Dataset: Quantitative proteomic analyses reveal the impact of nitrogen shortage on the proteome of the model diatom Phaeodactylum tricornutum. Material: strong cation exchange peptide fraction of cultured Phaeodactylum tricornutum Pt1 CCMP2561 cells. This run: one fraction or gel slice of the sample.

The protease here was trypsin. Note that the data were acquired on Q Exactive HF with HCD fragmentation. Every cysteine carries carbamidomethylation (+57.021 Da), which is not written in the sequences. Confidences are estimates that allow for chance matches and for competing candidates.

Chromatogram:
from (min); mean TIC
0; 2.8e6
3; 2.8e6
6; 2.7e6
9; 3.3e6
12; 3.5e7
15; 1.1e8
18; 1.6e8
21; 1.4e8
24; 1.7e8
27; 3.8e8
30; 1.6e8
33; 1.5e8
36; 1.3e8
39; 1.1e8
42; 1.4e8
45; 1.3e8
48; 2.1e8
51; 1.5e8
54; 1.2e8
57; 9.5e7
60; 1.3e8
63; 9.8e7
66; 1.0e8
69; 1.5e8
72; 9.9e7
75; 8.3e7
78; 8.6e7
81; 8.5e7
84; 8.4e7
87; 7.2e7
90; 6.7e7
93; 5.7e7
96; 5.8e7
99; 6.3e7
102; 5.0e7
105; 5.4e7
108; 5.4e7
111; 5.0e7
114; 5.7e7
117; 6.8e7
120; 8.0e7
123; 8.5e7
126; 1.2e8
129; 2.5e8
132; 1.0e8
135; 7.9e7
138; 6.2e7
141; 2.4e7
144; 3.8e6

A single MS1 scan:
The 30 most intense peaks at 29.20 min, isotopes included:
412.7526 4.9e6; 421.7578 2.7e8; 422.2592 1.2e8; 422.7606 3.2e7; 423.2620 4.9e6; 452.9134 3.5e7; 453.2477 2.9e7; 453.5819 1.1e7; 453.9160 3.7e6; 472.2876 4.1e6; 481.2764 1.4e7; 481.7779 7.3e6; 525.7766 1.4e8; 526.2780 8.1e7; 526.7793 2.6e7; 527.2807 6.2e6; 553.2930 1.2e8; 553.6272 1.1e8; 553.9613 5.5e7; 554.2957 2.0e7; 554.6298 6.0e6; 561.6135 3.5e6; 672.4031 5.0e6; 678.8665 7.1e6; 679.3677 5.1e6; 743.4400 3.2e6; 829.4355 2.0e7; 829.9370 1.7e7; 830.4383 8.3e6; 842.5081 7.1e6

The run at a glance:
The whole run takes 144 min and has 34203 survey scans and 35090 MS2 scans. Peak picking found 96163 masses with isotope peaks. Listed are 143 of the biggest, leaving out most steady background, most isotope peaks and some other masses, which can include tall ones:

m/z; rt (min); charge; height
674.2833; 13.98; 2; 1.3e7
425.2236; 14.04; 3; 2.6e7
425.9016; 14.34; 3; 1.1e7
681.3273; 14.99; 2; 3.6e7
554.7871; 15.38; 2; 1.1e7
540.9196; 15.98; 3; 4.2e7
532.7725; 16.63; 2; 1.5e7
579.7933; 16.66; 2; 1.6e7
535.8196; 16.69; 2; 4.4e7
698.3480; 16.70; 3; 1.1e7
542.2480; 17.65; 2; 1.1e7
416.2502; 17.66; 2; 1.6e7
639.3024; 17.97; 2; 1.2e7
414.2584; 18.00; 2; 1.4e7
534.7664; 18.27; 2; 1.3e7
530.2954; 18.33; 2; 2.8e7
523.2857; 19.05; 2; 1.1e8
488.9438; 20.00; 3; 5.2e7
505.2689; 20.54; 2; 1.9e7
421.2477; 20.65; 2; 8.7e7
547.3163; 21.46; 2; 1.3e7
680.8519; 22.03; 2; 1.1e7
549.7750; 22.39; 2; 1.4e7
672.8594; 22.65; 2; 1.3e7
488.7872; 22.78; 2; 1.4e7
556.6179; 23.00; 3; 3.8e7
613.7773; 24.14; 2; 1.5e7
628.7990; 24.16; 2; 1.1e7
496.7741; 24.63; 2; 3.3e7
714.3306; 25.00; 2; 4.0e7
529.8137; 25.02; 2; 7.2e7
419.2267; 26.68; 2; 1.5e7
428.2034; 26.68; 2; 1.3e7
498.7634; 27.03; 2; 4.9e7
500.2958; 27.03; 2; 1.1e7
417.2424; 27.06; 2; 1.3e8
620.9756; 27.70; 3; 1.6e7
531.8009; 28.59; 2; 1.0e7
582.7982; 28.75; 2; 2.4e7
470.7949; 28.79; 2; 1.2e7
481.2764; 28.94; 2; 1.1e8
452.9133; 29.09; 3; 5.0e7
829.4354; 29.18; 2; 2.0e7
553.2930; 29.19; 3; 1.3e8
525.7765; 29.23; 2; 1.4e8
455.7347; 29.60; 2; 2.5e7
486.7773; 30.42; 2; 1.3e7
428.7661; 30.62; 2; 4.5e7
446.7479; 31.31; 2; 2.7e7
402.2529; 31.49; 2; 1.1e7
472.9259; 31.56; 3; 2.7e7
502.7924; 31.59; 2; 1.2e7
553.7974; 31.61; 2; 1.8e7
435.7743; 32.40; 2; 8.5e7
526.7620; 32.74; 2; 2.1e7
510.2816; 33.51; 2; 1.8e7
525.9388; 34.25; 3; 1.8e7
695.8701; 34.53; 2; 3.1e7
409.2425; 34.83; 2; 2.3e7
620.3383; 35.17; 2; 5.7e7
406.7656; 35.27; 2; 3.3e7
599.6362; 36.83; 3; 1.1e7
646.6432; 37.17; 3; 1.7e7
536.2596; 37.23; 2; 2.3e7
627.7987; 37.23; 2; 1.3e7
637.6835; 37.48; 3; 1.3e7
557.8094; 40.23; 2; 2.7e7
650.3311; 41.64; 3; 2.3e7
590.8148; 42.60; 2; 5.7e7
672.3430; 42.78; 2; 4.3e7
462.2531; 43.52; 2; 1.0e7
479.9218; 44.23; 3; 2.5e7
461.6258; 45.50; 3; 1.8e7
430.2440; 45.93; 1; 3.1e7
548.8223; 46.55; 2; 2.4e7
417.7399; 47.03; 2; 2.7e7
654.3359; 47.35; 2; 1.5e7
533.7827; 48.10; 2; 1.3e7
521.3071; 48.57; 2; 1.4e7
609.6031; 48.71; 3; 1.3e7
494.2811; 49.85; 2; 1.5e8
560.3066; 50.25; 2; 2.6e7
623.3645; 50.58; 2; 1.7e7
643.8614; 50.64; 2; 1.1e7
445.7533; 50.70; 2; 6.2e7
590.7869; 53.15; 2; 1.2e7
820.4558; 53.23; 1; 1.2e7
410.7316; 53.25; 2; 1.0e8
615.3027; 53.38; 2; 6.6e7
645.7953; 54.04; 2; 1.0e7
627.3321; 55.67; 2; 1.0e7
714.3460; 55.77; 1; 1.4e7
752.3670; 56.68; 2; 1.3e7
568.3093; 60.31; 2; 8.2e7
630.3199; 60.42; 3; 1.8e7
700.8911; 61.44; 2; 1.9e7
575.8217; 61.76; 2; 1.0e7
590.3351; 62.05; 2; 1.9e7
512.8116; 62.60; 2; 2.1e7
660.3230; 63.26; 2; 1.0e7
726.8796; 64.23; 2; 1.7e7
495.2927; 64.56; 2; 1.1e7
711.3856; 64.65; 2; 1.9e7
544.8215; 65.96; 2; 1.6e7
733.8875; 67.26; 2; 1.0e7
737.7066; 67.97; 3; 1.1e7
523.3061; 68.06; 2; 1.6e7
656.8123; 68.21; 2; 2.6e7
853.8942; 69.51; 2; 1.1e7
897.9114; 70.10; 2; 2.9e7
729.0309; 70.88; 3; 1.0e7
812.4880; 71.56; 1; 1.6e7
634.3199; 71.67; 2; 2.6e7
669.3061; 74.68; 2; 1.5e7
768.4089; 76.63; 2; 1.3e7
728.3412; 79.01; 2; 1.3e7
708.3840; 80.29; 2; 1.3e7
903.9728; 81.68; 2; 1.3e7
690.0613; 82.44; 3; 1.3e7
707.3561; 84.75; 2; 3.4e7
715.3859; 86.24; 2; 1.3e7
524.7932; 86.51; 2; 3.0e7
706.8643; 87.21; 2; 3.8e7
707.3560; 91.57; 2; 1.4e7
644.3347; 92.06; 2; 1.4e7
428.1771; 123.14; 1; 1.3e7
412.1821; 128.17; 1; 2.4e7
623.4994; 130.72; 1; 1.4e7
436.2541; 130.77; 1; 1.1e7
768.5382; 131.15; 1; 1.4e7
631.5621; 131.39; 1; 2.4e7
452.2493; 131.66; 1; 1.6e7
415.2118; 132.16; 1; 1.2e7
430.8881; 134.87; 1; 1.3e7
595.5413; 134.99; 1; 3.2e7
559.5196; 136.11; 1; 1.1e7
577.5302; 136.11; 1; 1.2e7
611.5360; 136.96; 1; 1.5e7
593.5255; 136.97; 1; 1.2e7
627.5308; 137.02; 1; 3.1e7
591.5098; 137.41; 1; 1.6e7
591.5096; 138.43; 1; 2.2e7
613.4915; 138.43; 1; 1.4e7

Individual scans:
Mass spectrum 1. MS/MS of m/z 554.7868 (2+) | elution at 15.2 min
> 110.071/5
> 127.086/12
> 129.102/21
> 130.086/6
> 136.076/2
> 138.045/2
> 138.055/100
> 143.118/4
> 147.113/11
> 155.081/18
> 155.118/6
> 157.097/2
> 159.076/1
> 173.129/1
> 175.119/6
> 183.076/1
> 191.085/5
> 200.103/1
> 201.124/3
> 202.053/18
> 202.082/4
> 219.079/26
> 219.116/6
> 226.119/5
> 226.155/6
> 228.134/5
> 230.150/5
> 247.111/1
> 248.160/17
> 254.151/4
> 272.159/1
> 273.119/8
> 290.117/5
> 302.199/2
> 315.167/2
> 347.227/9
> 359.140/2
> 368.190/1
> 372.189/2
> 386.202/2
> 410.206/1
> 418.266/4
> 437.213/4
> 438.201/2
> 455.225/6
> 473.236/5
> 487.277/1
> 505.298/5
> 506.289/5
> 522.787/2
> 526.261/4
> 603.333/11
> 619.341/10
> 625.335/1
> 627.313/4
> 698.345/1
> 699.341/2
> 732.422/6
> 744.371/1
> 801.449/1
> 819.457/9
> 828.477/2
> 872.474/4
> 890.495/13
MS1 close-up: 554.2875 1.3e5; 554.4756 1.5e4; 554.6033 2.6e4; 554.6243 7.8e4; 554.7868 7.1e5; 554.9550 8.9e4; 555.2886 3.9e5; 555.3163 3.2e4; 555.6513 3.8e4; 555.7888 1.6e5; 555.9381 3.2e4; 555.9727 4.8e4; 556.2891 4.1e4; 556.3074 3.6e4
Ranked matches:
  AM(ox)ASINSAVTK, probability 0.99
Explained peaks:
> 110.071/5 "?"
> 127.086/12 "?"
> 129.102/21 "y1-H2O"
> 130.086/6 "y1-NH3"
> 136.076/2 "?"
> 138.045/2 "?"
> 138.055/100 "?"
> 143.118/4 "?"
> 147.113/11 "y1"
> 155.081/18 "b2-CH4SO"
> 155.118/6 "?"
> 157.097/2 "?"
> 159.076/1 "?"
> 173.129/1 "?"
> 175.119/6 "?"
> 183.076/1 "?"
> 191.085/5 "a2"
> 200.103/1 "?"
> 201.124/3 "?"
> 202.053/18 "?"
> 202.082/4 "?"
> 219.079/26 "b2"
> 219.116/6 "?"
> 226.119/5 "b3-CH4SO"
> 226.155/6 "?"
> 228.134/5 "?"
> 230.150/5 "y2-H2O"
> 247.111/1 "?"
> 248.160/17 "y2"
> 254.151/4 "int(ASI-H2O)"
> 272.159/1 "int(ASI)"
> 273.119/8 "int(NSA)"
> 290.117/5 "b3"
> 302.199/2 "?"
> 315.167/2 "int(SIN)"
> 347.227/9 "y3"
> 359.140/2 "b4-H2O"
> 368.190/1 "?"
> 372.189/2 "int(NSAV)"
> 386.202/2 "int(ASIN)"
> 410.206/1 "?"
> 418.266/4 "y4"
> 437.213/4 "?"
> 438.201/2 "?"
> 455.225/6 "?"
> 473.236/5 "?"
> 487.277/1 "?"
> 505.298/5 "y5"
> 506.289/5 "?"
> 522.787/2 "precursor-CH4SO^2+"
> 526.261/4 "?"
> 603.333/11 "?"
> 619.341/10 "y6"
> 625.335/1 "?"
> 627.313/4 "b7-CH4SO"
> 698.345/1 "b8-CH4SO"
> 699.341/2 "?"
> 732.422/6 "y7"
> 744.371/1 "?"
> 801.449/1 "y8-H2O"
> 819.457/9 "y8"
> 828.477/2 "?"
> 872.474/4 "y9-H2O"
> 890.495/13 "y9"

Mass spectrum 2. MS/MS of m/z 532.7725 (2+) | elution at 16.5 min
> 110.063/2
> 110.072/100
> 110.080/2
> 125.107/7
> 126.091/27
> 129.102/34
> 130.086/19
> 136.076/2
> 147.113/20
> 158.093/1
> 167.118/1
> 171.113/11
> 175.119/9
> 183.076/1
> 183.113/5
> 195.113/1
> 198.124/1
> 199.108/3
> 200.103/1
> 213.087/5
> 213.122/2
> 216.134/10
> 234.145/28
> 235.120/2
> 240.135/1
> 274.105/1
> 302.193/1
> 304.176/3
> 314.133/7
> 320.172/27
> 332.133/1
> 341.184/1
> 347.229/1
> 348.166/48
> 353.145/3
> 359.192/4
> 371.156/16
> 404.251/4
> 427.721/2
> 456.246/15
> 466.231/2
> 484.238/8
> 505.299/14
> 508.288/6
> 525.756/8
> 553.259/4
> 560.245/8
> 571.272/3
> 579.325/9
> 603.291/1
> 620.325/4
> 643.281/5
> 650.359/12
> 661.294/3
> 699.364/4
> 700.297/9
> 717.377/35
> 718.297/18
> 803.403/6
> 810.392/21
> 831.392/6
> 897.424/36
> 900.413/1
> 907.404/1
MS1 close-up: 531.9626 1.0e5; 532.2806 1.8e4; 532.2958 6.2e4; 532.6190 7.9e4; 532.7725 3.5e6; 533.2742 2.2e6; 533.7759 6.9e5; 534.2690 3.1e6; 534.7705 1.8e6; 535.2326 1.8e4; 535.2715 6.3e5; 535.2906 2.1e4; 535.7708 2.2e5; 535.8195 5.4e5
Ranked matches:
  (pyro)-QVHPDTGISK, probability 0.99
Explained peaks:
> 110.063/2 "?"
> 110.072/100 "H immonium"
> 110.080/2 "?"
> 125.107/7 "?"
> 126.091/27 "?"
> 129.102/34 "y1-H2O"
> 130.086/19 "y1-NH3"
> 136.076/2 "?"
> 147.113/20 "y1"
> 158.093/1 "?"
> 167.118/1 "?"
> 171.113/11 "int(GI)"
> 175.119/9 "?"
> 183.076/1 "?"
> 183.113/5 "a2"
> 195.113/1 "?"
> 198.124/1 "?"
> 199.108/3 "?"
> 200.103/1 "?"
> 213.087/5 "int(PD)"
> 213.122/2 "?"
> 216.134/10 "y2-H2O"
> 234.145/28 "y2"
> 235.120/2 "int(HP)"
> 240.135/1 "?"
> 274.105/1 "int(DTG)"
> 302.193/1 "?"
> 304.176/3 "?"
> 314.133/7 "int(PDT)"
> 320.172/27 "a3"
> 332.133/1 "?"
> 341.184/1 "?"
> 347.229/1 "y3"
> 348.166/48 "b3"
> 353.145/3 "?"
> 359.192/4 "y7^2+"
> 371.156/16 "int(PDTG)"
> 404.251/4 "y4"
> 427.721/2 "y8^2+"
> 456.246/15 "?"
> 466.231/2 "?"
> 484.238/8 "int(PDTGI)"
> 505.299/14 "y5"
> 508.288/6 "?"
> 525.756/8 "?"
> 553.259/4 "?"
> 560.245/8 "b5"
> 571.272/3 "int(PDTGIS)"
> 579.325/9 "?"
> 603.291/1 "?"
> 620.325/4 "y6"
> 643.281/5 "b6-H2O"
> 650.359/12 "?"
> 661.294/3 "b6"
> 699.364/4 "y7-H2O"
> 700.297/9 "?"
> 717.377/35 "y7"
> 718.297/18 "?"
> 803.403/6 "a8"
> 810.392/21 "?"
> 831.392/6 "b8"
> 897.424/36 "?"
> 900.413/1 "b9-H2O"
> 907.404/1 "?"

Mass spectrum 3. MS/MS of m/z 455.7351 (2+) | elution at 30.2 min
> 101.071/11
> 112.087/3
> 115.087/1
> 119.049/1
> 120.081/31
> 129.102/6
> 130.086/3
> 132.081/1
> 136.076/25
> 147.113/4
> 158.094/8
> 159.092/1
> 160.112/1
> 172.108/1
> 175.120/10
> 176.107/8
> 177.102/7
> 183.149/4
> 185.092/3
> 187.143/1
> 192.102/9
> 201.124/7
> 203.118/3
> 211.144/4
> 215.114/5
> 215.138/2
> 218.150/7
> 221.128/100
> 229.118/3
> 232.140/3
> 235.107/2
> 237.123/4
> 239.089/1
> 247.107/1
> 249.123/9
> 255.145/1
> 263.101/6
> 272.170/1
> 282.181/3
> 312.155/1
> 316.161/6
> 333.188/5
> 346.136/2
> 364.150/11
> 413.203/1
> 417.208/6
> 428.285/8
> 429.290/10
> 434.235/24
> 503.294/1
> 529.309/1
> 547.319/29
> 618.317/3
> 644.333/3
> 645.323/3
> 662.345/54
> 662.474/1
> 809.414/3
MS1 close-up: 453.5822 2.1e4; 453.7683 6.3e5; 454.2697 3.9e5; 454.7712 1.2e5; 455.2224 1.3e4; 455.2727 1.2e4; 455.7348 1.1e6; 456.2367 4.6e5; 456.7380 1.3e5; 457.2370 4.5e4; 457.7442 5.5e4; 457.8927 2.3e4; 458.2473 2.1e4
Ranked matches:
  TFDITTGR, probability 0.99
Explained peaks:
> 101.071/11 "?"
> 112.087/3 "R-NH3 immonium"
> 115.087/1 "?"
> 119.049/1 "?"
> 120.081/31 "F immonium"
> 129.102/6 "?"
> 130.086/3 "?"
> 132.081/1 "?"
> 136.076/25 "?"
> 147.113/4 "?"
> 158.094/8 "y1-NH3"
> 159.092/1 "?"
> 160.112/1 "?"
> 172.108/1 "?"
> 175.120/10 "y1"
> 176.107/8 "?"
> 177.102/7 "?"
> 183.149/4 "?"
> 185.092/3 "?"
> 187.143/1 "int(IT-CO)"
> 192.102/9 "?"
> 201.124/7 "int(DI-CO)"
> 203.118/3 "?"
> 211.144/4 "?"
> 215.114/5 "y2-NH3"
> 215.138/2 "int(IT)"
> 218.150/7 "?"
> 221.128/100 "a2"
> 229.118/3 "int(DI)"
> 232.140/3 "y2"
> 235.107/2 "int(FD-CO)"
> 237.123/4 "?"
> 239.089/1 "?"
> 247.107/1 "?"
> 249.123/9 "b2"
> 255.145/1 "?"
> 263.101/6 "int(FD)"
> 272.170/1 "?"
> 282.181/3 "?"
> 312.155/1 "?"
> 316.161/6 "y3-NH3"
> 333.188/5 "y3"
> 346.136/2 "b3-H2O"
> 364.150/11 "b3"
> 413.203/1 "?"
> 417.208/6 "y4-NH3"
> 428.285/8 "?"
> 429.290/10 "?"
> 434.235/24 "y4"
> 503.294/1 "?"
> 529.309/1 "y5-H2O"
> 547.319/29 "y5"
> 618.317/3 "?"
> 644.333/3 "y6-H2O"
> 645.323/3 "y6-NH3"
> 662.345/54 "y6"
> 662.474/1 "?"
> 809.414/3 "y7"

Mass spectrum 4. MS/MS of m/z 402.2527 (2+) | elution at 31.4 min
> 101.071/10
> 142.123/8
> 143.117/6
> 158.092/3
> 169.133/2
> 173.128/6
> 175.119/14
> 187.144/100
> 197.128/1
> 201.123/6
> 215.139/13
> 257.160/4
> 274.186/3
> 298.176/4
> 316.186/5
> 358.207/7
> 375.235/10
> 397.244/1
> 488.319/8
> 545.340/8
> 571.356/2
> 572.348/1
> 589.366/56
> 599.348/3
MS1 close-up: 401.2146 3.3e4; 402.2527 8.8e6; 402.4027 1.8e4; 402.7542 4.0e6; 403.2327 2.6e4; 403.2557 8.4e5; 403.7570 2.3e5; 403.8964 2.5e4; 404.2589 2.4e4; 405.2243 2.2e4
Ranked matches:
  TITITVR, probability 0.99
Explained peaks:
> 101.071/10 "?"
> 142.123/8 "?"
> 143.117/6 "?"
> 158.092/3 "y1-NH3"
> 169.133/2 "?"
> 173.128/6 "int(TV-CO)"
> 175.119/14 "y1"
> 187.144/100 "a2"
> 197.128/1 "b2-H2O"
> 201.123/6 "int(TV)"
> 215.139/13 "b2"
> 257.160/4 "y2-NH3"
> 274.186/3 "y2"
> 298.176/4 "b3-H2O"
> 316.186/5 "b3"
> 358.207/7 "y3-NH3"
> 375.235/10 "y3"
> 397.244/1 "?"
> 488.319/8 "y4"
> 545.340/8 "?"
> 571.356/2 "y5-H2O"
> 572.348/1 "?"
> 589.366/56 "y5"
> 599.348/3 "?"

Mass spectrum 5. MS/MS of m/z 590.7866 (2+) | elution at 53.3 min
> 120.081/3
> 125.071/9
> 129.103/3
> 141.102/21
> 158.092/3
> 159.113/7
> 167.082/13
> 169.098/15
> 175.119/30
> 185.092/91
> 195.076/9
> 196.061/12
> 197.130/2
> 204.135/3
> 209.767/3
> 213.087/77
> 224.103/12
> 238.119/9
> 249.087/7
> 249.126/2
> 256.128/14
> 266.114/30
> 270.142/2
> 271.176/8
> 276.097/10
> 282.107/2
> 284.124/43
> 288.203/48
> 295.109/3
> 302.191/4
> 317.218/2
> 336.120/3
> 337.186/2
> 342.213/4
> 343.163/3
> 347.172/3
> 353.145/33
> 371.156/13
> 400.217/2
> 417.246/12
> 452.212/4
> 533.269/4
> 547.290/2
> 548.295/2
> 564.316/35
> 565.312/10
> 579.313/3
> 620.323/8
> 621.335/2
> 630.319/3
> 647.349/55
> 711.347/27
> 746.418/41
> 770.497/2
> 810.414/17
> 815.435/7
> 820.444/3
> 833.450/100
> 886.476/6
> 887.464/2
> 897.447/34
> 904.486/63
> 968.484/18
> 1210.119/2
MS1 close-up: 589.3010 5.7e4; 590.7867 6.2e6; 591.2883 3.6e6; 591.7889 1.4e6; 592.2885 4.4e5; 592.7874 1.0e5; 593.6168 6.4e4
Ranked matches:
  DPASVM(ox)FELR, probability 0.99
Explained peaks:
> 120.081/3 "F immonium"
> 125.071/9 "?"
> 129.103/3 "?"
> 141.102/21 "int(PA-CO)"
> 158.092/3 "y1-NH3"
> 159.113/7 "?"
> 167.082/13 "?"
> 169.098/15 "int(PA)"
> 175.119/30 "y1"
> 185.092/91 "a2"
> 195.076/9 "b2-H2O"
> 196.061/12 "?"
> 197.130/2 "?"
> 204.135/3 "?"
> 209.767/3 "?"
> 213.087/77 "b2"
> 224.103/12 "?"
> 238.119/9 "?"
> 249.087/7 "?"
> 249.126/2 "?"
> 256.128/14 "a3"
> 266.114/30 "b3-H2O"
> 270.142/2 "?"
> 271.176/8 "y2-NH3"
> 276.097/10 "?"
> 282.107/2 "?"
> 284.124/43 "b3"
> 288.203/48 "y2"
> 295.109/3 "int(M(ox)F)"
> 302.191/4 "?"
> 317.218/2 "?"
> 336.120/3 "?"
> 337.186/2 "?"
> 342.213/4 "?"
> 343.163/3 "a4"
> 347.172/3 "y5-H2O^2+"
> 353.145/33 "b4-H2O"
> 371.156/13 "b4"
> 400.217/2 "y3-NH3"
> 417.246/12 "y3"
> 452.212/4 "b5-H2O"
> 533.269/4 "y9^2+"
> 547.290/2 "y4-NH3"
> 548.295/2 "?"
> 564.316/35 "y4"
> 565.312/10 "?"
> 579.313/3 "?"
> 620.323/8 "?"
> 621.335/2 "?"
> 630.319/3 "?"
> 647.349/55 "y5-CH4SO"
> 711.347/27 "y5"
> 746.418/41 "y6-CH4SO"
> 770.497/2 "?"
> 810.414/17 "y6"
> 815.435/7 "?"
> 820.444/3 "?"
> 833.450/100 "y7-CH4SO"
> 886.476/6 "?"
> 887.464/2 "?"
> 897.447/34 "y7"
> 904.486/63 "y8-CH4SO"
> 968.484/18 "y8"
> 1210.119/2 "?"

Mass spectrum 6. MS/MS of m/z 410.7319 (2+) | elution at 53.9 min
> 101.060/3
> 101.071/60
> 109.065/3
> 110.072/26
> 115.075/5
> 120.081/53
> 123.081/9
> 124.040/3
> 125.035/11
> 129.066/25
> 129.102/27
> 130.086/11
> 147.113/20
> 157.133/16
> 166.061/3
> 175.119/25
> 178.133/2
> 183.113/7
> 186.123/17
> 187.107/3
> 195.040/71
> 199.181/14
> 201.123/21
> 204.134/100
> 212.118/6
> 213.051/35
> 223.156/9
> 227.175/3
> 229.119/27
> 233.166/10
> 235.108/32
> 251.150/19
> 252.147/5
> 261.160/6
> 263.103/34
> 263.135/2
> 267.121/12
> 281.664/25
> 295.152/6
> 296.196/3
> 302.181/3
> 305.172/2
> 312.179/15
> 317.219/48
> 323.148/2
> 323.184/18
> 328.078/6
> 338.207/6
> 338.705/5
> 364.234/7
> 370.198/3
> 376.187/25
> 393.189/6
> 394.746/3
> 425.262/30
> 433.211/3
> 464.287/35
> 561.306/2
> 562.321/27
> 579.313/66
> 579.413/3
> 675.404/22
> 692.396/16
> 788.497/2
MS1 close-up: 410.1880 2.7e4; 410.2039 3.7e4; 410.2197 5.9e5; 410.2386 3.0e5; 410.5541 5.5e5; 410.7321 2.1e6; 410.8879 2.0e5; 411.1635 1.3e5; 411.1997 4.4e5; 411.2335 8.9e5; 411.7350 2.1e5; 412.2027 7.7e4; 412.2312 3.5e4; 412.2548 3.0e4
Ranked matches:
  GAIDFLGK, probability 0.99
Explained peaks:
> 101.060/3 "?"
> 101.071/60 "a2"
> 109.065/3 "?"
> 110.072/26 "?"
> 115.075/5 "?"
> 120.081/53 "F immonium"
> 123.081/9 "?"
> 124.040/3 "?"
> 125.035/11 "?"
> 129.066/25 "b2"
> 129.102/27 "y1-H2O"
> 130.086/11 "y1-NH3"
> 147.113/20 "y1"
> 157.133/16 "?"
> 166.061/3 "?"
> 175.119/25 "?"
> 178.133/2 "?"
> 183.113/7 "?"
> 186.123/17 "y2-H2O"
> 187.107/3 "y2-NH3"
> 195.040/71 "?"
> 199.181/14 "?"
> 201.123/21 "?"
> 204.134/100 "y2"
> 212.118/6 "?"
> 213.051/35 "?"
> 223.156/9 "?"
> 227.175/3 "?"
> 229.119/27 "?"
> 233.166/10 "?"
> 235.108/32 "?"
> 251.150/19 "?"
> 252.147/5 "?"
> 261.160/6 "?"
> 263.103/34 "?"
> 263.135/2 "?"
> 267.121/12 "?"
> 281.664/25 "?"
> 295.152/6 "?"
> 296.196/3 "?"
> 302.181/3 "?"
> 305.172/2 "?"
> 312.179/15 "?"
> 317.219/48 "y3"
> 323.148/2 "?"
> 323.184/18 "?"
> 328.078/6 "?"
> 338.207/6 "?"
> 338.705/5 "?"
> 364.234/7 "?"
> 370.198/3 "?"
> 376.187/25 "int(IDF)"
> 393.189/6 "?"
> 394.746/3 "?"
> 425.262/30 "?"
> 433.211/3 "int(DFLG)"
> 464.287/35 "y4"
> 561.306/2 "y5-H2O"
> 562.321/27 "?"
> 579.313/66 "y5"
> 579.413/3 "?"
> 675.404/22 "?"
> 692.396/16 "y6"
> 788.497/2 "?"

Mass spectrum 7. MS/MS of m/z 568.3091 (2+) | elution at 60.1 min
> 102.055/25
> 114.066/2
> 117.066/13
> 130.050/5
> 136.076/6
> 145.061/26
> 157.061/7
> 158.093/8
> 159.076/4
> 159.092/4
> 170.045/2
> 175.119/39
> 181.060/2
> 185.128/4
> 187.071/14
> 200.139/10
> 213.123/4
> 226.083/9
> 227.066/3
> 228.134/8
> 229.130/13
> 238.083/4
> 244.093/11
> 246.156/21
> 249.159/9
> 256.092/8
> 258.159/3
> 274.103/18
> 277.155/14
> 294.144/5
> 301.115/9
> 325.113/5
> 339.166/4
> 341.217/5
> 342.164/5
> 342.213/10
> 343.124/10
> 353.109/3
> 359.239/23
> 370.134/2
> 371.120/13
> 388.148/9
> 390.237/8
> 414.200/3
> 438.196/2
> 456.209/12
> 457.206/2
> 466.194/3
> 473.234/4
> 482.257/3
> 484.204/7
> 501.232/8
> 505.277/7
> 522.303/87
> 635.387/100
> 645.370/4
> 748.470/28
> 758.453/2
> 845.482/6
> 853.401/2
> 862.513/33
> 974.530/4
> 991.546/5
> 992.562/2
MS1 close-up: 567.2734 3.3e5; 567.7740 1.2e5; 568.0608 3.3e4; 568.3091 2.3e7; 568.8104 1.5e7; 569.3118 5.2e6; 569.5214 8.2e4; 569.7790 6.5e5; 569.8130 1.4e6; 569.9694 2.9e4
Ranked matches:
  SGENLLYLAR, probability 0.99
Explained peaks:
> 102.055/25 "E immonium"
> 114.066/2 "?"
> 117.066/13 "a2"
> 130.050/5 "?"
> 136.076/6 "Y immonium"
> 145.061/26 "b2"
> 157.061/7 "?"
> 158.093/8 "y1-NH3"
> 159.076/4 "int(GE-CO)"
> 159.092/4 "?"
> 170.045/2 "?"
> 175.119/39 "y1"
> 181.060/2 "?"
> 185.128/4 "int(LA)"
> 187.071/14 "int(GE)"
> 200.139/10 "int(NL-CO)"
> 213.123/4 "?"
> 226.083/9 "int(EN-H2O)"
> 227.066/3 "?"
> 228.134/8 "int(NL)"
> 229.130/13 "y2-NH3"
> 238.083/4 "?"
> 244.093/11 "int(EN)"
> 246.156/21 "y2"
> 249.159/9 "int(LY-CO)"
> 256.092/8 "b3-H2O"
> 258.159/3 "?"
> 274.103/18 "b3"
> 277.155/14 "int(LY)"
> 294.144/5 "?"
> 301.115/9 "int(GEN)"
> 325.113/5 "?"
> 339.166/4 "?"
> 341.217/5 "int(NLL)"
> 342.164/5 "?"
> 342.213/10 "y3-NH3"
> 343.124/10 "?"
> 353.109/3 "?"
> 359.239/23 "y3"
> 370.134/2 "b4-H2O"
> 371.120/13 "b4-NH3"
> 388.148/9 "b4"
> 390.237/8 "int(LLY)"
> 414.200/3 "int(GENL)"
> 438.196/2 "?"
> 456.209/12 "?"
> 457.206/2 "?"
> 466.194/3 "?"
> 473.234/4 "a5"
> 482.257/3 "?"
> 484.204/7 "b5-NH3"
> 501.232/8 "b5"
> 505.277/7 "y4-NH3"
> 522.303/87 "y4"
> 635.387/100 "y5"
> 645.370/4 "?"
> 748.470/28 "y6"
> 758.453/2 "?"
> 845.482/6 "y7-NH3"
> 853.401/2 "?"
> 862.513/33 "y7"
> 974.530/4 "y8-NH3"
> 991.546/5 "?"
> 992.562/2 "?"

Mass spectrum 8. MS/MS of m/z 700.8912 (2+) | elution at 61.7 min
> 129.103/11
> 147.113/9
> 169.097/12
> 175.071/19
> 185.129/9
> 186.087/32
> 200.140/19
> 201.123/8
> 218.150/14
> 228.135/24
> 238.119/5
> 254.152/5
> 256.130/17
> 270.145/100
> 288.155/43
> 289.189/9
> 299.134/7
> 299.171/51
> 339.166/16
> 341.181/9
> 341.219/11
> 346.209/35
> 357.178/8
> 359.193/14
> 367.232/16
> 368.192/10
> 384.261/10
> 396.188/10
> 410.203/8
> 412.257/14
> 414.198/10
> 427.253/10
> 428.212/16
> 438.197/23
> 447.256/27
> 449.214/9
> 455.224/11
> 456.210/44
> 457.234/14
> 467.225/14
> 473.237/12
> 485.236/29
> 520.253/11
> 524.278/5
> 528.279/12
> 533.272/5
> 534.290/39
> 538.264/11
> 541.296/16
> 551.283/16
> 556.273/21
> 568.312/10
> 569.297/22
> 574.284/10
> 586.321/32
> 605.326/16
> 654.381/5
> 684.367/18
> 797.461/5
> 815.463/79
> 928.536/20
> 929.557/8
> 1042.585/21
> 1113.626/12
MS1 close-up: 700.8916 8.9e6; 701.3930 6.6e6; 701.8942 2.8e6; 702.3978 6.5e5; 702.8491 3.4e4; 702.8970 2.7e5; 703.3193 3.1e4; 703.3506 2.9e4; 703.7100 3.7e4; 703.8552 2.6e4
Ranked matches:
  SSLANLIPASTGAAK, probability 0.98
Explained peaks:
> 129.103/11 "y1-H2O"
> 147.113/9 "y1"
> 169.097/12 "int(PA)"
> 175.071/19 "b2"
> 185.129/9 "int(LA)"
> 186.087/32 "int(AN)"
> 200.140/19 "y2-H2O"
> 201.123/8 "y2-NH3"
> 218.150/14 "y2"
> 228.135/24 "int(NL)"
> 238.119/5 "int(PAS-H2O)"
> 254.152/5 "?"
> 256.130/17 "int(PAS)"
> 270.145/100 "b3-H2O"
> 288.155/43 "b3"
> 289.189/9 "y3"
> 299.134/7 "?"
> 299.171/51 "int(LAN)"
> 339.166/16 "?"
> 341.181/9 "b4-H2O"
> 341.219/11 "int(NLI)"
> 346.209/35 "y4"
> 357.178/8 "int(PAST)"
> 359.193/14 "b4"
> 367.232/16 "?"
> 368.192/10 "?"
> 384.261/10 "?"
> 396.188/10 "?"
> 410.203/8 "?"
> 412.257/14 "int(LANL)"
> 414.198/10 "int(PASTG)"
> 427.253/10 "?"
> 428.212/16 "?"
> 438.197/23 "?"
> 447.256/27 "y5"
> 449.214/9 "?"
> 455.224/11 "b5-H2O"
> 456.210/44 "b5-NH3"
> 457.234/14 "?"
> 467.225/14 "?"
> 473.237/12 "b5"
> 485.236/29 "int(PASTGA)"
> 520.253/11 "?"
> 524.278/5 "?"
> 528.279/12 "?"
> 533.272/5 "?"
> 534.290/39 "y6"
> 538.264/11 "?"
> 541.296/16 "?"
> 551.283/16 "?"
> 556.273/21 "?"
> 568.312/10 "b6-H2O"
> 569.297/22 "b6-NH3"
> 574.284/10 "?"
> 586.321/32 "b6"
> 605.326/16 "y7"
> 654.381/5 "?"
> 684.367/18 "y8-H2O"
> 797.461/5 "y9-H2O"
> 815.463/79 "y9"
> 928.536/20 "y10"
> 929.557/8 "?"
> 1042.585/21 "y11"
> 1113.626/12 "y12"

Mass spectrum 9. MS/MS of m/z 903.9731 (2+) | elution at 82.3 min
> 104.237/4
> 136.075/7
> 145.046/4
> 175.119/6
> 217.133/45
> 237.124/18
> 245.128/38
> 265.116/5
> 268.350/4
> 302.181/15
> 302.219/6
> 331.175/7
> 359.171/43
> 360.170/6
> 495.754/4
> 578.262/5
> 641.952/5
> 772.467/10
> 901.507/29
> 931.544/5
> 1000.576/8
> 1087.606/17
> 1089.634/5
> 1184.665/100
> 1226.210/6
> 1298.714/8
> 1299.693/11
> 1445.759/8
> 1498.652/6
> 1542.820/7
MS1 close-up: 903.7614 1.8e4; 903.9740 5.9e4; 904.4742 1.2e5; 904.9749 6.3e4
Ranked matches:
  TYPFNPSVESVQVALR, probability 0.99
Explained peaks:
> 104.237/4 "?"
> 136.075/7 "Y immonium"
> 145.046/4 "?"
> 175.119/6 "y1"
> 217.133/45 "int(PF-CO)"
> 237.124/18 "a2"
> 245.128/38 "int(PF)"
> 265.116/5 "b2"
> 268.350/4 "?"
> 302.181/15 "?"
> 302.219/6 "?"
> 331.175/7 "?"
> 359.171/43 "int(PFN)"
> 360.170/6 "?"
> 495.754/4 "?"
> 578.262/5 "?"
> 641.952/5 "?"
> 772.467/10 "y7"
> 901.507/29 "y8"
> 931.544/5 "?"
> 1000.576/8 "y9"
> 1087.606/17 "y10"
> 1089.634/5 "?"
> 1184.665/100 "y11"
> 1226.210/6 "?"
> 1298.714/8 "y12"
> 1299.693/11 "?"
> 1445.759/8 "y13"
> 1498.652/6 "?"
> 1542.820/7 "y14"

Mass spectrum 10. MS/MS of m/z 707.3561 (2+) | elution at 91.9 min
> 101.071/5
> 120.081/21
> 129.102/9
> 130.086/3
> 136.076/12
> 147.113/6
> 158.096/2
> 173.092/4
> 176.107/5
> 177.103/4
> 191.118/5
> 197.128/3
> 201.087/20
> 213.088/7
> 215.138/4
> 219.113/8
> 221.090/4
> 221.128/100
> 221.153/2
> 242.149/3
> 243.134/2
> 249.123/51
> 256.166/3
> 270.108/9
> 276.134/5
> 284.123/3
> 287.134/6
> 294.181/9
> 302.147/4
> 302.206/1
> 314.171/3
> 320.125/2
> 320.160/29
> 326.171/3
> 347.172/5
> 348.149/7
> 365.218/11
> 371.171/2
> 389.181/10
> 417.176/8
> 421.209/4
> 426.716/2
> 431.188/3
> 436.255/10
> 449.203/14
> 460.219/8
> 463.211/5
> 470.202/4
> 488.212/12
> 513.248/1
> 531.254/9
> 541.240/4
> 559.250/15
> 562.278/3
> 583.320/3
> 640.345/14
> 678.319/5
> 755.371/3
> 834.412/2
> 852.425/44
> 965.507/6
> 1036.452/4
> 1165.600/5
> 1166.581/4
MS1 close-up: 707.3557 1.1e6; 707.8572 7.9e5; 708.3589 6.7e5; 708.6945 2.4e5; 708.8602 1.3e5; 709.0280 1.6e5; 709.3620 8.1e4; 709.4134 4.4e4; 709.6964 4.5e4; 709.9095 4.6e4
Ranked matches:
  TFAEIPN(deam)GFAAFK, probability 0.99
Explained peaks:
> 101.071/5 "?"
> 120.081/21 "F immonium"
> 129.102/9 "y1-H2O"
> 130.086/3 "y1-NH3"
> 136.076/12 "?"
> 147.113/6 "y1"
> 158.096/2 "?"
> 173.092/4 "int(AE-CO)"
> 176.107/5 "?"
> 177.103/4 "?"
> 191.118/5 "int(FA-CO)"
> 197.128/3 "?"
> 201.087/20 "int(AE)"
> 213.088/7 "int(PN(deam))"
> 215.138/4 "int(EI-CO)"
> 219.113/8 "int(FA)"
> 221.090/4 "?"
> 221.128/100 "a2"
> 221.153/2 "?"
> 242.149/3 "?"
> 243.134/2 "int(EI)"
> 249.123/51 "b2"
> 256.166/3 "?"
> 270.108/9 "int(PN(deam)G)"
> 276.134/5 "int(GFA)"
> 284.123/3 "?"
> 287.134/6 "?"
> 294.181/9 "y2"
> 302.147/4 "b3-H2O"
> 302.206/1 "?"
> 314.171/3 "int(AEI)"
> 320.125/2 "int(N(deam)GF)"
> 320.160/29 "b3"
> 326.171/3 "int(IPN(deam))"
> 347.172/5 "int(GFAA)"
> 348.149/7 "?"
> 365.218/11 "y3"
> 371.171/2 "?"
> 389.181/10 "?"
> 417.176/8 "int(PN(deam)GF)"
> 421.209/4 "a4"
> 426.716/2 "y8^2+"
> 431.188/3 "b4-H2O"
> 436.255/10 "y4"
> 449.203/14 "b4"
> 460.219/8 "?"
> 463.211/5 "?"
> 470.202/4 "?"
> 488.212/12 "int(PN(deam)GFA)"
> 513.248/1 "?"
> 531.254/9 "?"
> 541.240/4 "?"
> 559.250/15 "int(PN(deam)GFAA)"
> 562.278/3 "?"
> 583.320/3 "y5"
> 640.345/14 "y6"
> 678.319/5 "?"
> 755.371/3 "y7"
> 834.412/2 "?"
> 852.425/44 "y8"
> 965.507/6 "y9"
> 1036.452/4 "?"
> 1165.600/5 "?"
> 1166.581/4 "?"

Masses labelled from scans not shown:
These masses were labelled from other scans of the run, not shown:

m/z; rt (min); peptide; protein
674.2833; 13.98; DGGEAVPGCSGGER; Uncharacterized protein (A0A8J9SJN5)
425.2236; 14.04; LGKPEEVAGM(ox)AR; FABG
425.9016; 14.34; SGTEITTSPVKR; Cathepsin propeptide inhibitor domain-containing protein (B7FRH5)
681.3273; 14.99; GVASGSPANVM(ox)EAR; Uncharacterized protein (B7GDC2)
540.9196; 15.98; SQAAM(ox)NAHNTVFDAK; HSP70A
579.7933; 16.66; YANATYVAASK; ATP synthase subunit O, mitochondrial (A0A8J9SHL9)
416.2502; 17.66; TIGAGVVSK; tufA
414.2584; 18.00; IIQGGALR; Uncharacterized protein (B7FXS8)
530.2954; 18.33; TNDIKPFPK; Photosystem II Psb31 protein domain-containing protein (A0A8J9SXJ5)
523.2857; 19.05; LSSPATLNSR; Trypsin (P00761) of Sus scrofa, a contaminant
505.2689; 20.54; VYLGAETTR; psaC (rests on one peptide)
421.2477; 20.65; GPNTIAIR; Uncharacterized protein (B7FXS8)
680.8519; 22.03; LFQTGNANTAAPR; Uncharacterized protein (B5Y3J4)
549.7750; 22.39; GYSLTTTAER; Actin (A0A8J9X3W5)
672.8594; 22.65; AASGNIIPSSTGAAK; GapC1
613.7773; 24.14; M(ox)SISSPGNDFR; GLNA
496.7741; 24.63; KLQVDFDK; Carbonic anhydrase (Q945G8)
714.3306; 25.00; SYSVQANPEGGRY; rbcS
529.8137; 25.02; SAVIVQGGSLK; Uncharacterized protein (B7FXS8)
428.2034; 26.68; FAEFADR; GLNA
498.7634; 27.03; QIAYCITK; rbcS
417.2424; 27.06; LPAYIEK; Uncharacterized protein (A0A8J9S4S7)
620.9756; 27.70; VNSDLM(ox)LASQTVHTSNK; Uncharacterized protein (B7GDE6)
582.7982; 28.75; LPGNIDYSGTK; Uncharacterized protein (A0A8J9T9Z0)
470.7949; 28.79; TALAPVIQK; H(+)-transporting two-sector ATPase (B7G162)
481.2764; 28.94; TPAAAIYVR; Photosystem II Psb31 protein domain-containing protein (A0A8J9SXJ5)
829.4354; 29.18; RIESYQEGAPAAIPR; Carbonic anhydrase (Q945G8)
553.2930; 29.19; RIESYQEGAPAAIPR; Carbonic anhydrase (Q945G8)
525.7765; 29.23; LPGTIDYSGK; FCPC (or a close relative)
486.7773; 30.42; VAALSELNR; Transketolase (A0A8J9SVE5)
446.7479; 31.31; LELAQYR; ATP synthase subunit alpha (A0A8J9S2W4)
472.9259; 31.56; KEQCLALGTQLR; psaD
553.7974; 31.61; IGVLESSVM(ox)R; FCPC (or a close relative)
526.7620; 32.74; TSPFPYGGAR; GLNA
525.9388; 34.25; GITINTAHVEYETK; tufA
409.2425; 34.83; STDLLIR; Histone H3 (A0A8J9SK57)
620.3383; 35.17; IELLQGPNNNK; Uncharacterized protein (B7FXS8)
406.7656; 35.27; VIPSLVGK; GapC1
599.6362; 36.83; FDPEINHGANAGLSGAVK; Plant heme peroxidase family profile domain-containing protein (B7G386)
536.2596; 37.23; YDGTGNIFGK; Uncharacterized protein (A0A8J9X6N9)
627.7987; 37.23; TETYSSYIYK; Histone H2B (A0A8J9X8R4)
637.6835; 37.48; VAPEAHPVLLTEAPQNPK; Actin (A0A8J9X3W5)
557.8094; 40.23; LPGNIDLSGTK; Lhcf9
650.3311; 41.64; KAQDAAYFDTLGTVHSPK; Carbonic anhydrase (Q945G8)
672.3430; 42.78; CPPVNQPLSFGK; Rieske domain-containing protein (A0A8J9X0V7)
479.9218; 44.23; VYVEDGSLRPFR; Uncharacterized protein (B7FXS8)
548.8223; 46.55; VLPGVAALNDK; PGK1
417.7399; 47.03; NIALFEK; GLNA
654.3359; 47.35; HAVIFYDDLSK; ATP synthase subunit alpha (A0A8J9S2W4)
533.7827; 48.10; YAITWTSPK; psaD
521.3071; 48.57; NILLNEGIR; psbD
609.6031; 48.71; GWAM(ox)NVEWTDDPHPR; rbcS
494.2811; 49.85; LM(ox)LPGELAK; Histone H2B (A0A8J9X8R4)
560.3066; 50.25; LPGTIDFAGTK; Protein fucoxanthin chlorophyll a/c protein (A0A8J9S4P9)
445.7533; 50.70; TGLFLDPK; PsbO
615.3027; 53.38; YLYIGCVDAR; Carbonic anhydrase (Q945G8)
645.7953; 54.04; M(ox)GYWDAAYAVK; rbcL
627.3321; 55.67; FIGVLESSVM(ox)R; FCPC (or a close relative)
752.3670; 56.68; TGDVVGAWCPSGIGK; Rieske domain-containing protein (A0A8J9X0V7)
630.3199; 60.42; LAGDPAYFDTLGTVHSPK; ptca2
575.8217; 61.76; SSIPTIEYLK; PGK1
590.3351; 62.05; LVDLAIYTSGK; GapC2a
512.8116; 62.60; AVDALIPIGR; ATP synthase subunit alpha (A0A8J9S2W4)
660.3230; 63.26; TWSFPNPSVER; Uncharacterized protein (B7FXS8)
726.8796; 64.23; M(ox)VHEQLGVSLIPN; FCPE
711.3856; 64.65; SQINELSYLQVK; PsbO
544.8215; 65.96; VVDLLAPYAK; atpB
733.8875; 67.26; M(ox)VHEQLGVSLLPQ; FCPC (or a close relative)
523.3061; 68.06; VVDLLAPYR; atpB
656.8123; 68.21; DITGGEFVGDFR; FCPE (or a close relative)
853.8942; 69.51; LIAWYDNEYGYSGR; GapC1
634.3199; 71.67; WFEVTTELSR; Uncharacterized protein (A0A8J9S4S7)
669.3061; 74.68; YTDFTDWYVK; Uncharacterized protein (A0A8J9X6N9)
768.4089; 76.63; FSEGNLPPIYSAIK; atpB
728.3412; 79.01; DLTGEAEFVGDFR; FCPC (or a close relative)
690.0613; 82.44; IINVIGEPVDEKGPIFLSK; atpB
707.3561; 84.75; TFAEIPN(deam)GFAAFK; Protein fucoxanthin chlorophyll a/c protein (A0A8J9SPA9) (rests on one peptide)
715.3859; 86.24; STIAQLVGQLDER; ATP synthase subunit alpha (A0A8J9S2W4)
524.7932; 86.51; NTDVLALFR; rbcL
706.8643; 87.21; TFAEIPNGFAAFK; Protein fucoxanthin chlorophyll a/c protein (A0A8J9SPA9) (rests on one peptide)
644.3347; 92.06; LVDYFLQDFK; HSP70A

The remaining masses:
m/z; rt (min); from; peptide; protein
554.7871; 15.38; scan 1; AM(ox)ASINSAVTK; Uncharacterized protein (A0A8J9X013)
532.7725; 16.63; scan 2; (pyro)-QVHPDTGISK; Histone H2B (A0A8J9X8R4)
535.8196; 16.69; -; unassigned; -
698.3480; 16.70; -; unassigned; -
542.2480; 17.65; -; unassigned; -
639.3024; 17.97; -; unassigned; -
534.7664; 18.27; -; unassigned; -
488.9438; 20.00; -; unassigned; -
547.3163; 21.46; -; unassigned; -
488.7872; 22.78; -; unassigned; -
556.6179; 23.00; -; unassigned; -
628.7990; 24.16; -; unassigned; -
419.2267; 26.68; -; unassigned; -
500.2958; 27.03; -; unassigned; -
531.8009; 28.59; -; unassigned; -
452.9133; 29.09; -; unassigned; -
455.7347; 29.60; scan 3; TFDITTGR; PsbO
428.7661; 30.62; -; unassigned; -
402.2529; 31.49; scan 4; TITITVR; Uncharacterized protein (B7G9R3)
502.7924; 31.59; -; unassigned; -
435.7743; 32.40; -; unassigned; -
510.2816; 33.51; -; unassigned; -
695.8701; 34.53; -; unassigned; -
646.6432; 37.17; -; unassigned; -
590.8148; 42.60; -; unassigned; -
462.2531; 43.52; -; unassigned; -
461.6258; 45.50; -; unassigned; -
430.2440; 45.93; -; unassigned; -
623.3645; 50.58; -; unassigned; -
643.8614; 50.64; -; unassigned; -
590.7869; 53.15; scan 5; DPASVM(ox)FELR; rbcS
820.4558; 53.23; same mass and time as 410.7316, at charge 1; GAIDFLGK; Uncharacterized protein (A0A8J9S4S7)
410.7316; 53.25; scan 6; GAIDFLGK; Uncharacterized protein (A0A8J9S4S7)
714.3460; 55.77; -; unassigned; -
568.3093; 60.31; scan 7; SGENLLYLAR; psaD
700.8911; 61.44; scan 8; SSLANLIPASTGAAK; GapC2a
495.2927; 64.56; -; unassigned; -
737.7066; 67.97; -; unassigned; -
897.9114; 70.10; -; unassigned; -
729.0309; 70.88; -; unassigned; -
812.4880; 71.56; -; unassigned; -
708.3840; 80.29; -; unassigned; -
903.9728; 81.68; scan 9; TYPFNPSVESVQVALR; Uncharacterized protein (B7FXS8)
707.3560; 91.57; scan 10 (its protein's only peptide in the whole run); TFAEIPN(deam)GFAAFK; Protein fucoxanthin chlorophyll a/c protein (A0A8J9SPA9) (rests on one peptide)
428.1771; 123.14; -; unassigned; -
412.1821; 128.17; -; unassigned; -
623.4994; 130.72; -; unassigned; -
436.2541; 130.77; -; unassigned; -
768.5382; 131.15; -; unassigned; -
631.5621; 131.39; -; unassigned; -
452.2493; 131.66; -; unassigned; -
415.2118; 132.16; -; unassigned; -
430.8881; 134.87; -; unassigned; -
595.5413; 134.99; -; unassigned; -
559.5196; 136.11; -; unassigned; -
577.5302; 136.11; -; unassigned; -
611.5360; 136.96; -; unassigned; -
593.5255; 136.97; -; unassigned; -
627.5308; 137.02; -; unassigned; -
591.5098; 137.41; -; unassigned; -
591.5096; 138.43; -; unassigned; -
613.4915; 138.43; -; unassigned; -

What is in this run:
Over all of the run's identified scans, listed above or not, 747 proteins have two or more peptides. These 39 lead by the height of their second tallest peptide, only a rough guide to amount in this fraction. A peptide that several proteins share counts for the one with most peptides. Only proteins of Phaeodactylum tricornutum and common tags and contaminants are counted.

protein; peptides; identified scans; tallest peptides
Trypsin (P00761, Sus scrofa), a common contaminant; 3; 16; 2.7e8 1.1e8 2.7e6
Uncharacterized protein (PTTT1_LOCUS10776, A0A8J9S4S7); 6; 10; 1.3e8 1.0e8 2.6e7
Uncharacterized protein (PHATRDRAFT_45465, B7FXS8); 15; 28; 8.7e7 7.2e7 5.7e7
Carbonic anhydrase (CA, Q945G8); 9; 17; 1.3e8 6.6e7 3.3e7
Multifunctional fusion protein (rbcS, A0T0E2); 10; 20; 4.9e7 4.0e7 1.3e7
Photosystem II Psb31 protein domain-containing protein (PTTT1_LOCUS8987, A0A8J9SXJ5); 6; 8; 1.1e8 2.8e7 4.8e6
Photosystem I reaction center subunit II (psaD, A0A6B9XSC4); 5; 13; 8.2e7 2.7e7 1.3e7
ATP synthase subunit alpha (PTTT1_LOCUS15819, A0A8J9S2W4); 17; 24; 2.7e7 2.5e7 2.1e7
Oxygen-evolving enhancer protein 1 (PsbO, Q84XB9); 9; 14; 6.2e7 2.5e7 1.9e7
GLNA, glutamine synthase (GLNA, B7G6Q6); 24; 28; 2.7e7 2.1e7 1.5e7
Glyceraldehyde-3-phosphate dehydrogenase (GapC2a, B7G6K6); 8; 13; 1.9e7 1.9e7 9.8e6
Fucoxanthin-chlorophyll a-c binding protein C, chloroplastic (FCPC, Q08586) (or a close relative); 8; 12; 1.4e8 1.8e7 1.3e7
Elongation factor 1-alpha (PHATRDRAFT_28737, B7G3C4); 8; 9; 2.4e7 1.7e7 9.8e6
Fucoxanthin-chlorophyll a-c binding protein E, chloroplastic (FCPE, Q41093); 6; 8; 2.6e7 1.7e7 8.4e6
ATP synthase subunit beta, chloroplastic (atpB, A0T0D2); 13; 19; 4.2e7 1.6e7 1.3e7
Elongation factor Tu, chloroplastic (tufA, A0T0K6); 6; 6; 1.8e7 1.6e7 2.3e6
Uncharacterized protein (PTTT1_LOCUS38494, A0A8J9X6N9); 8; 14; 2.3e7 1.5e7 9.9e6
Histone H2B (PTTT1_LOCUS53514, A0A8J9X8R4); 6; 8; 1.5e8 1.5e7 1.3e7
Protein heat shock protein Hsp70 (HSP70A, B7FQ84); 15; 19; 4.2e7 1.4e7 7.6e6
ATP synthase subunit beta (atpB, B7FS46); 14; 21; 1.6e7 1.3e7 7.0e6
Glyceraldehyde-3-phosphate dehydrogenase (GapC1, Q9M7R4); 8; 16; 3.3e7 1.3e7 1.1e7
Actin (PTTT1_LOCUS22685, A0A8J9X3W5); 9; 9; 1.4e7 1.3e7 6.6e6
Rieske domain-containing protein (PTTT1_LOCUS2448, A0A8J9X0V7); 5; 8; 4.3e7 1.3e7 1.2e6
Phosphoglycerate kinase (PGK1, Q9M7P7); 11; 11; 2.4e7 1.0e7 8.6e6
Ribulose bisphosphate carboxylase large chain (rbcL, Q9TK52); 8; 10; 3.0e7 1.0e7 9.2e6
Histone H3 (PTTT1_LOCUS54004, A0A8J9SK57); 2; 2; 2.3e7 9.1e6
H(+)-transporting two-sector ATPase (PHATRDRAFT_27923, B7G162); 8; 8; 1.2e7 9.0e6 3.8e6
Plant heme peroxidase family profile domain-containing protein (PHATRDRAFT_47395, B7G386); 8; 11; 1.1e7 7.9e6 6.7e6
Chaperone protein dnaK (dnaK, A0T0H7); 12; 14; 8.2e6 7.2e6 3.3e6
Uncharacterized protein (PHATR_46710, B5Y3J4); 14; 16; 1.1e7 6.5e6 6.4e6
ATP synthase subunit alpha, chloroplastic (atpA, A0T0F1); 11; 15; 7.5e6 6.4e6 1.4e6
Mitochondria-targeted chaperonin (CPN60_1, B7FQ72); 10; 12; 7.9e6 6.4e6 2.5e6
Cathepsin propeptide inhibitor domain-containing protein (PHATRDRAFT_42494, B7FRH5); 13; 16; 1.1e7 6.1e6 5.1e6
3-oxoacyl-[acyl-carrier-protein] reductase (FABG, B7G1R8); 8; 8; 2.6e7 6.0e6 4.6e6
Uncharacterized protein (PTTT1_LOCUS15334, A0A8J9T9Z0); 3; 3; 2.4e7 5.7e6 6.2e5
ferredoxin--NADP(+) reductase (PHATRDRAFT_23717, B7GCT8); 7; 7; 7.0e6 5.6e6 4.4e6
Protein fucoxanthin chlorophyll a/c protein (PTTT1_LOCUS16897, A0A8J9S4P9); 3; 4; 2.6e7 5.6e6 1.1e6
Transketolase (PTTT1_LOCUS46362, A0A8J9SVE5); 6; 7; 1.3e7 5.3e6 2.1e6
Geranylgeranyl diphosphate reductase, chloroplastic (PHATRDRAFT_50650, B7FP19); 8; 9; 5.4e6 5.0e6 1.3e6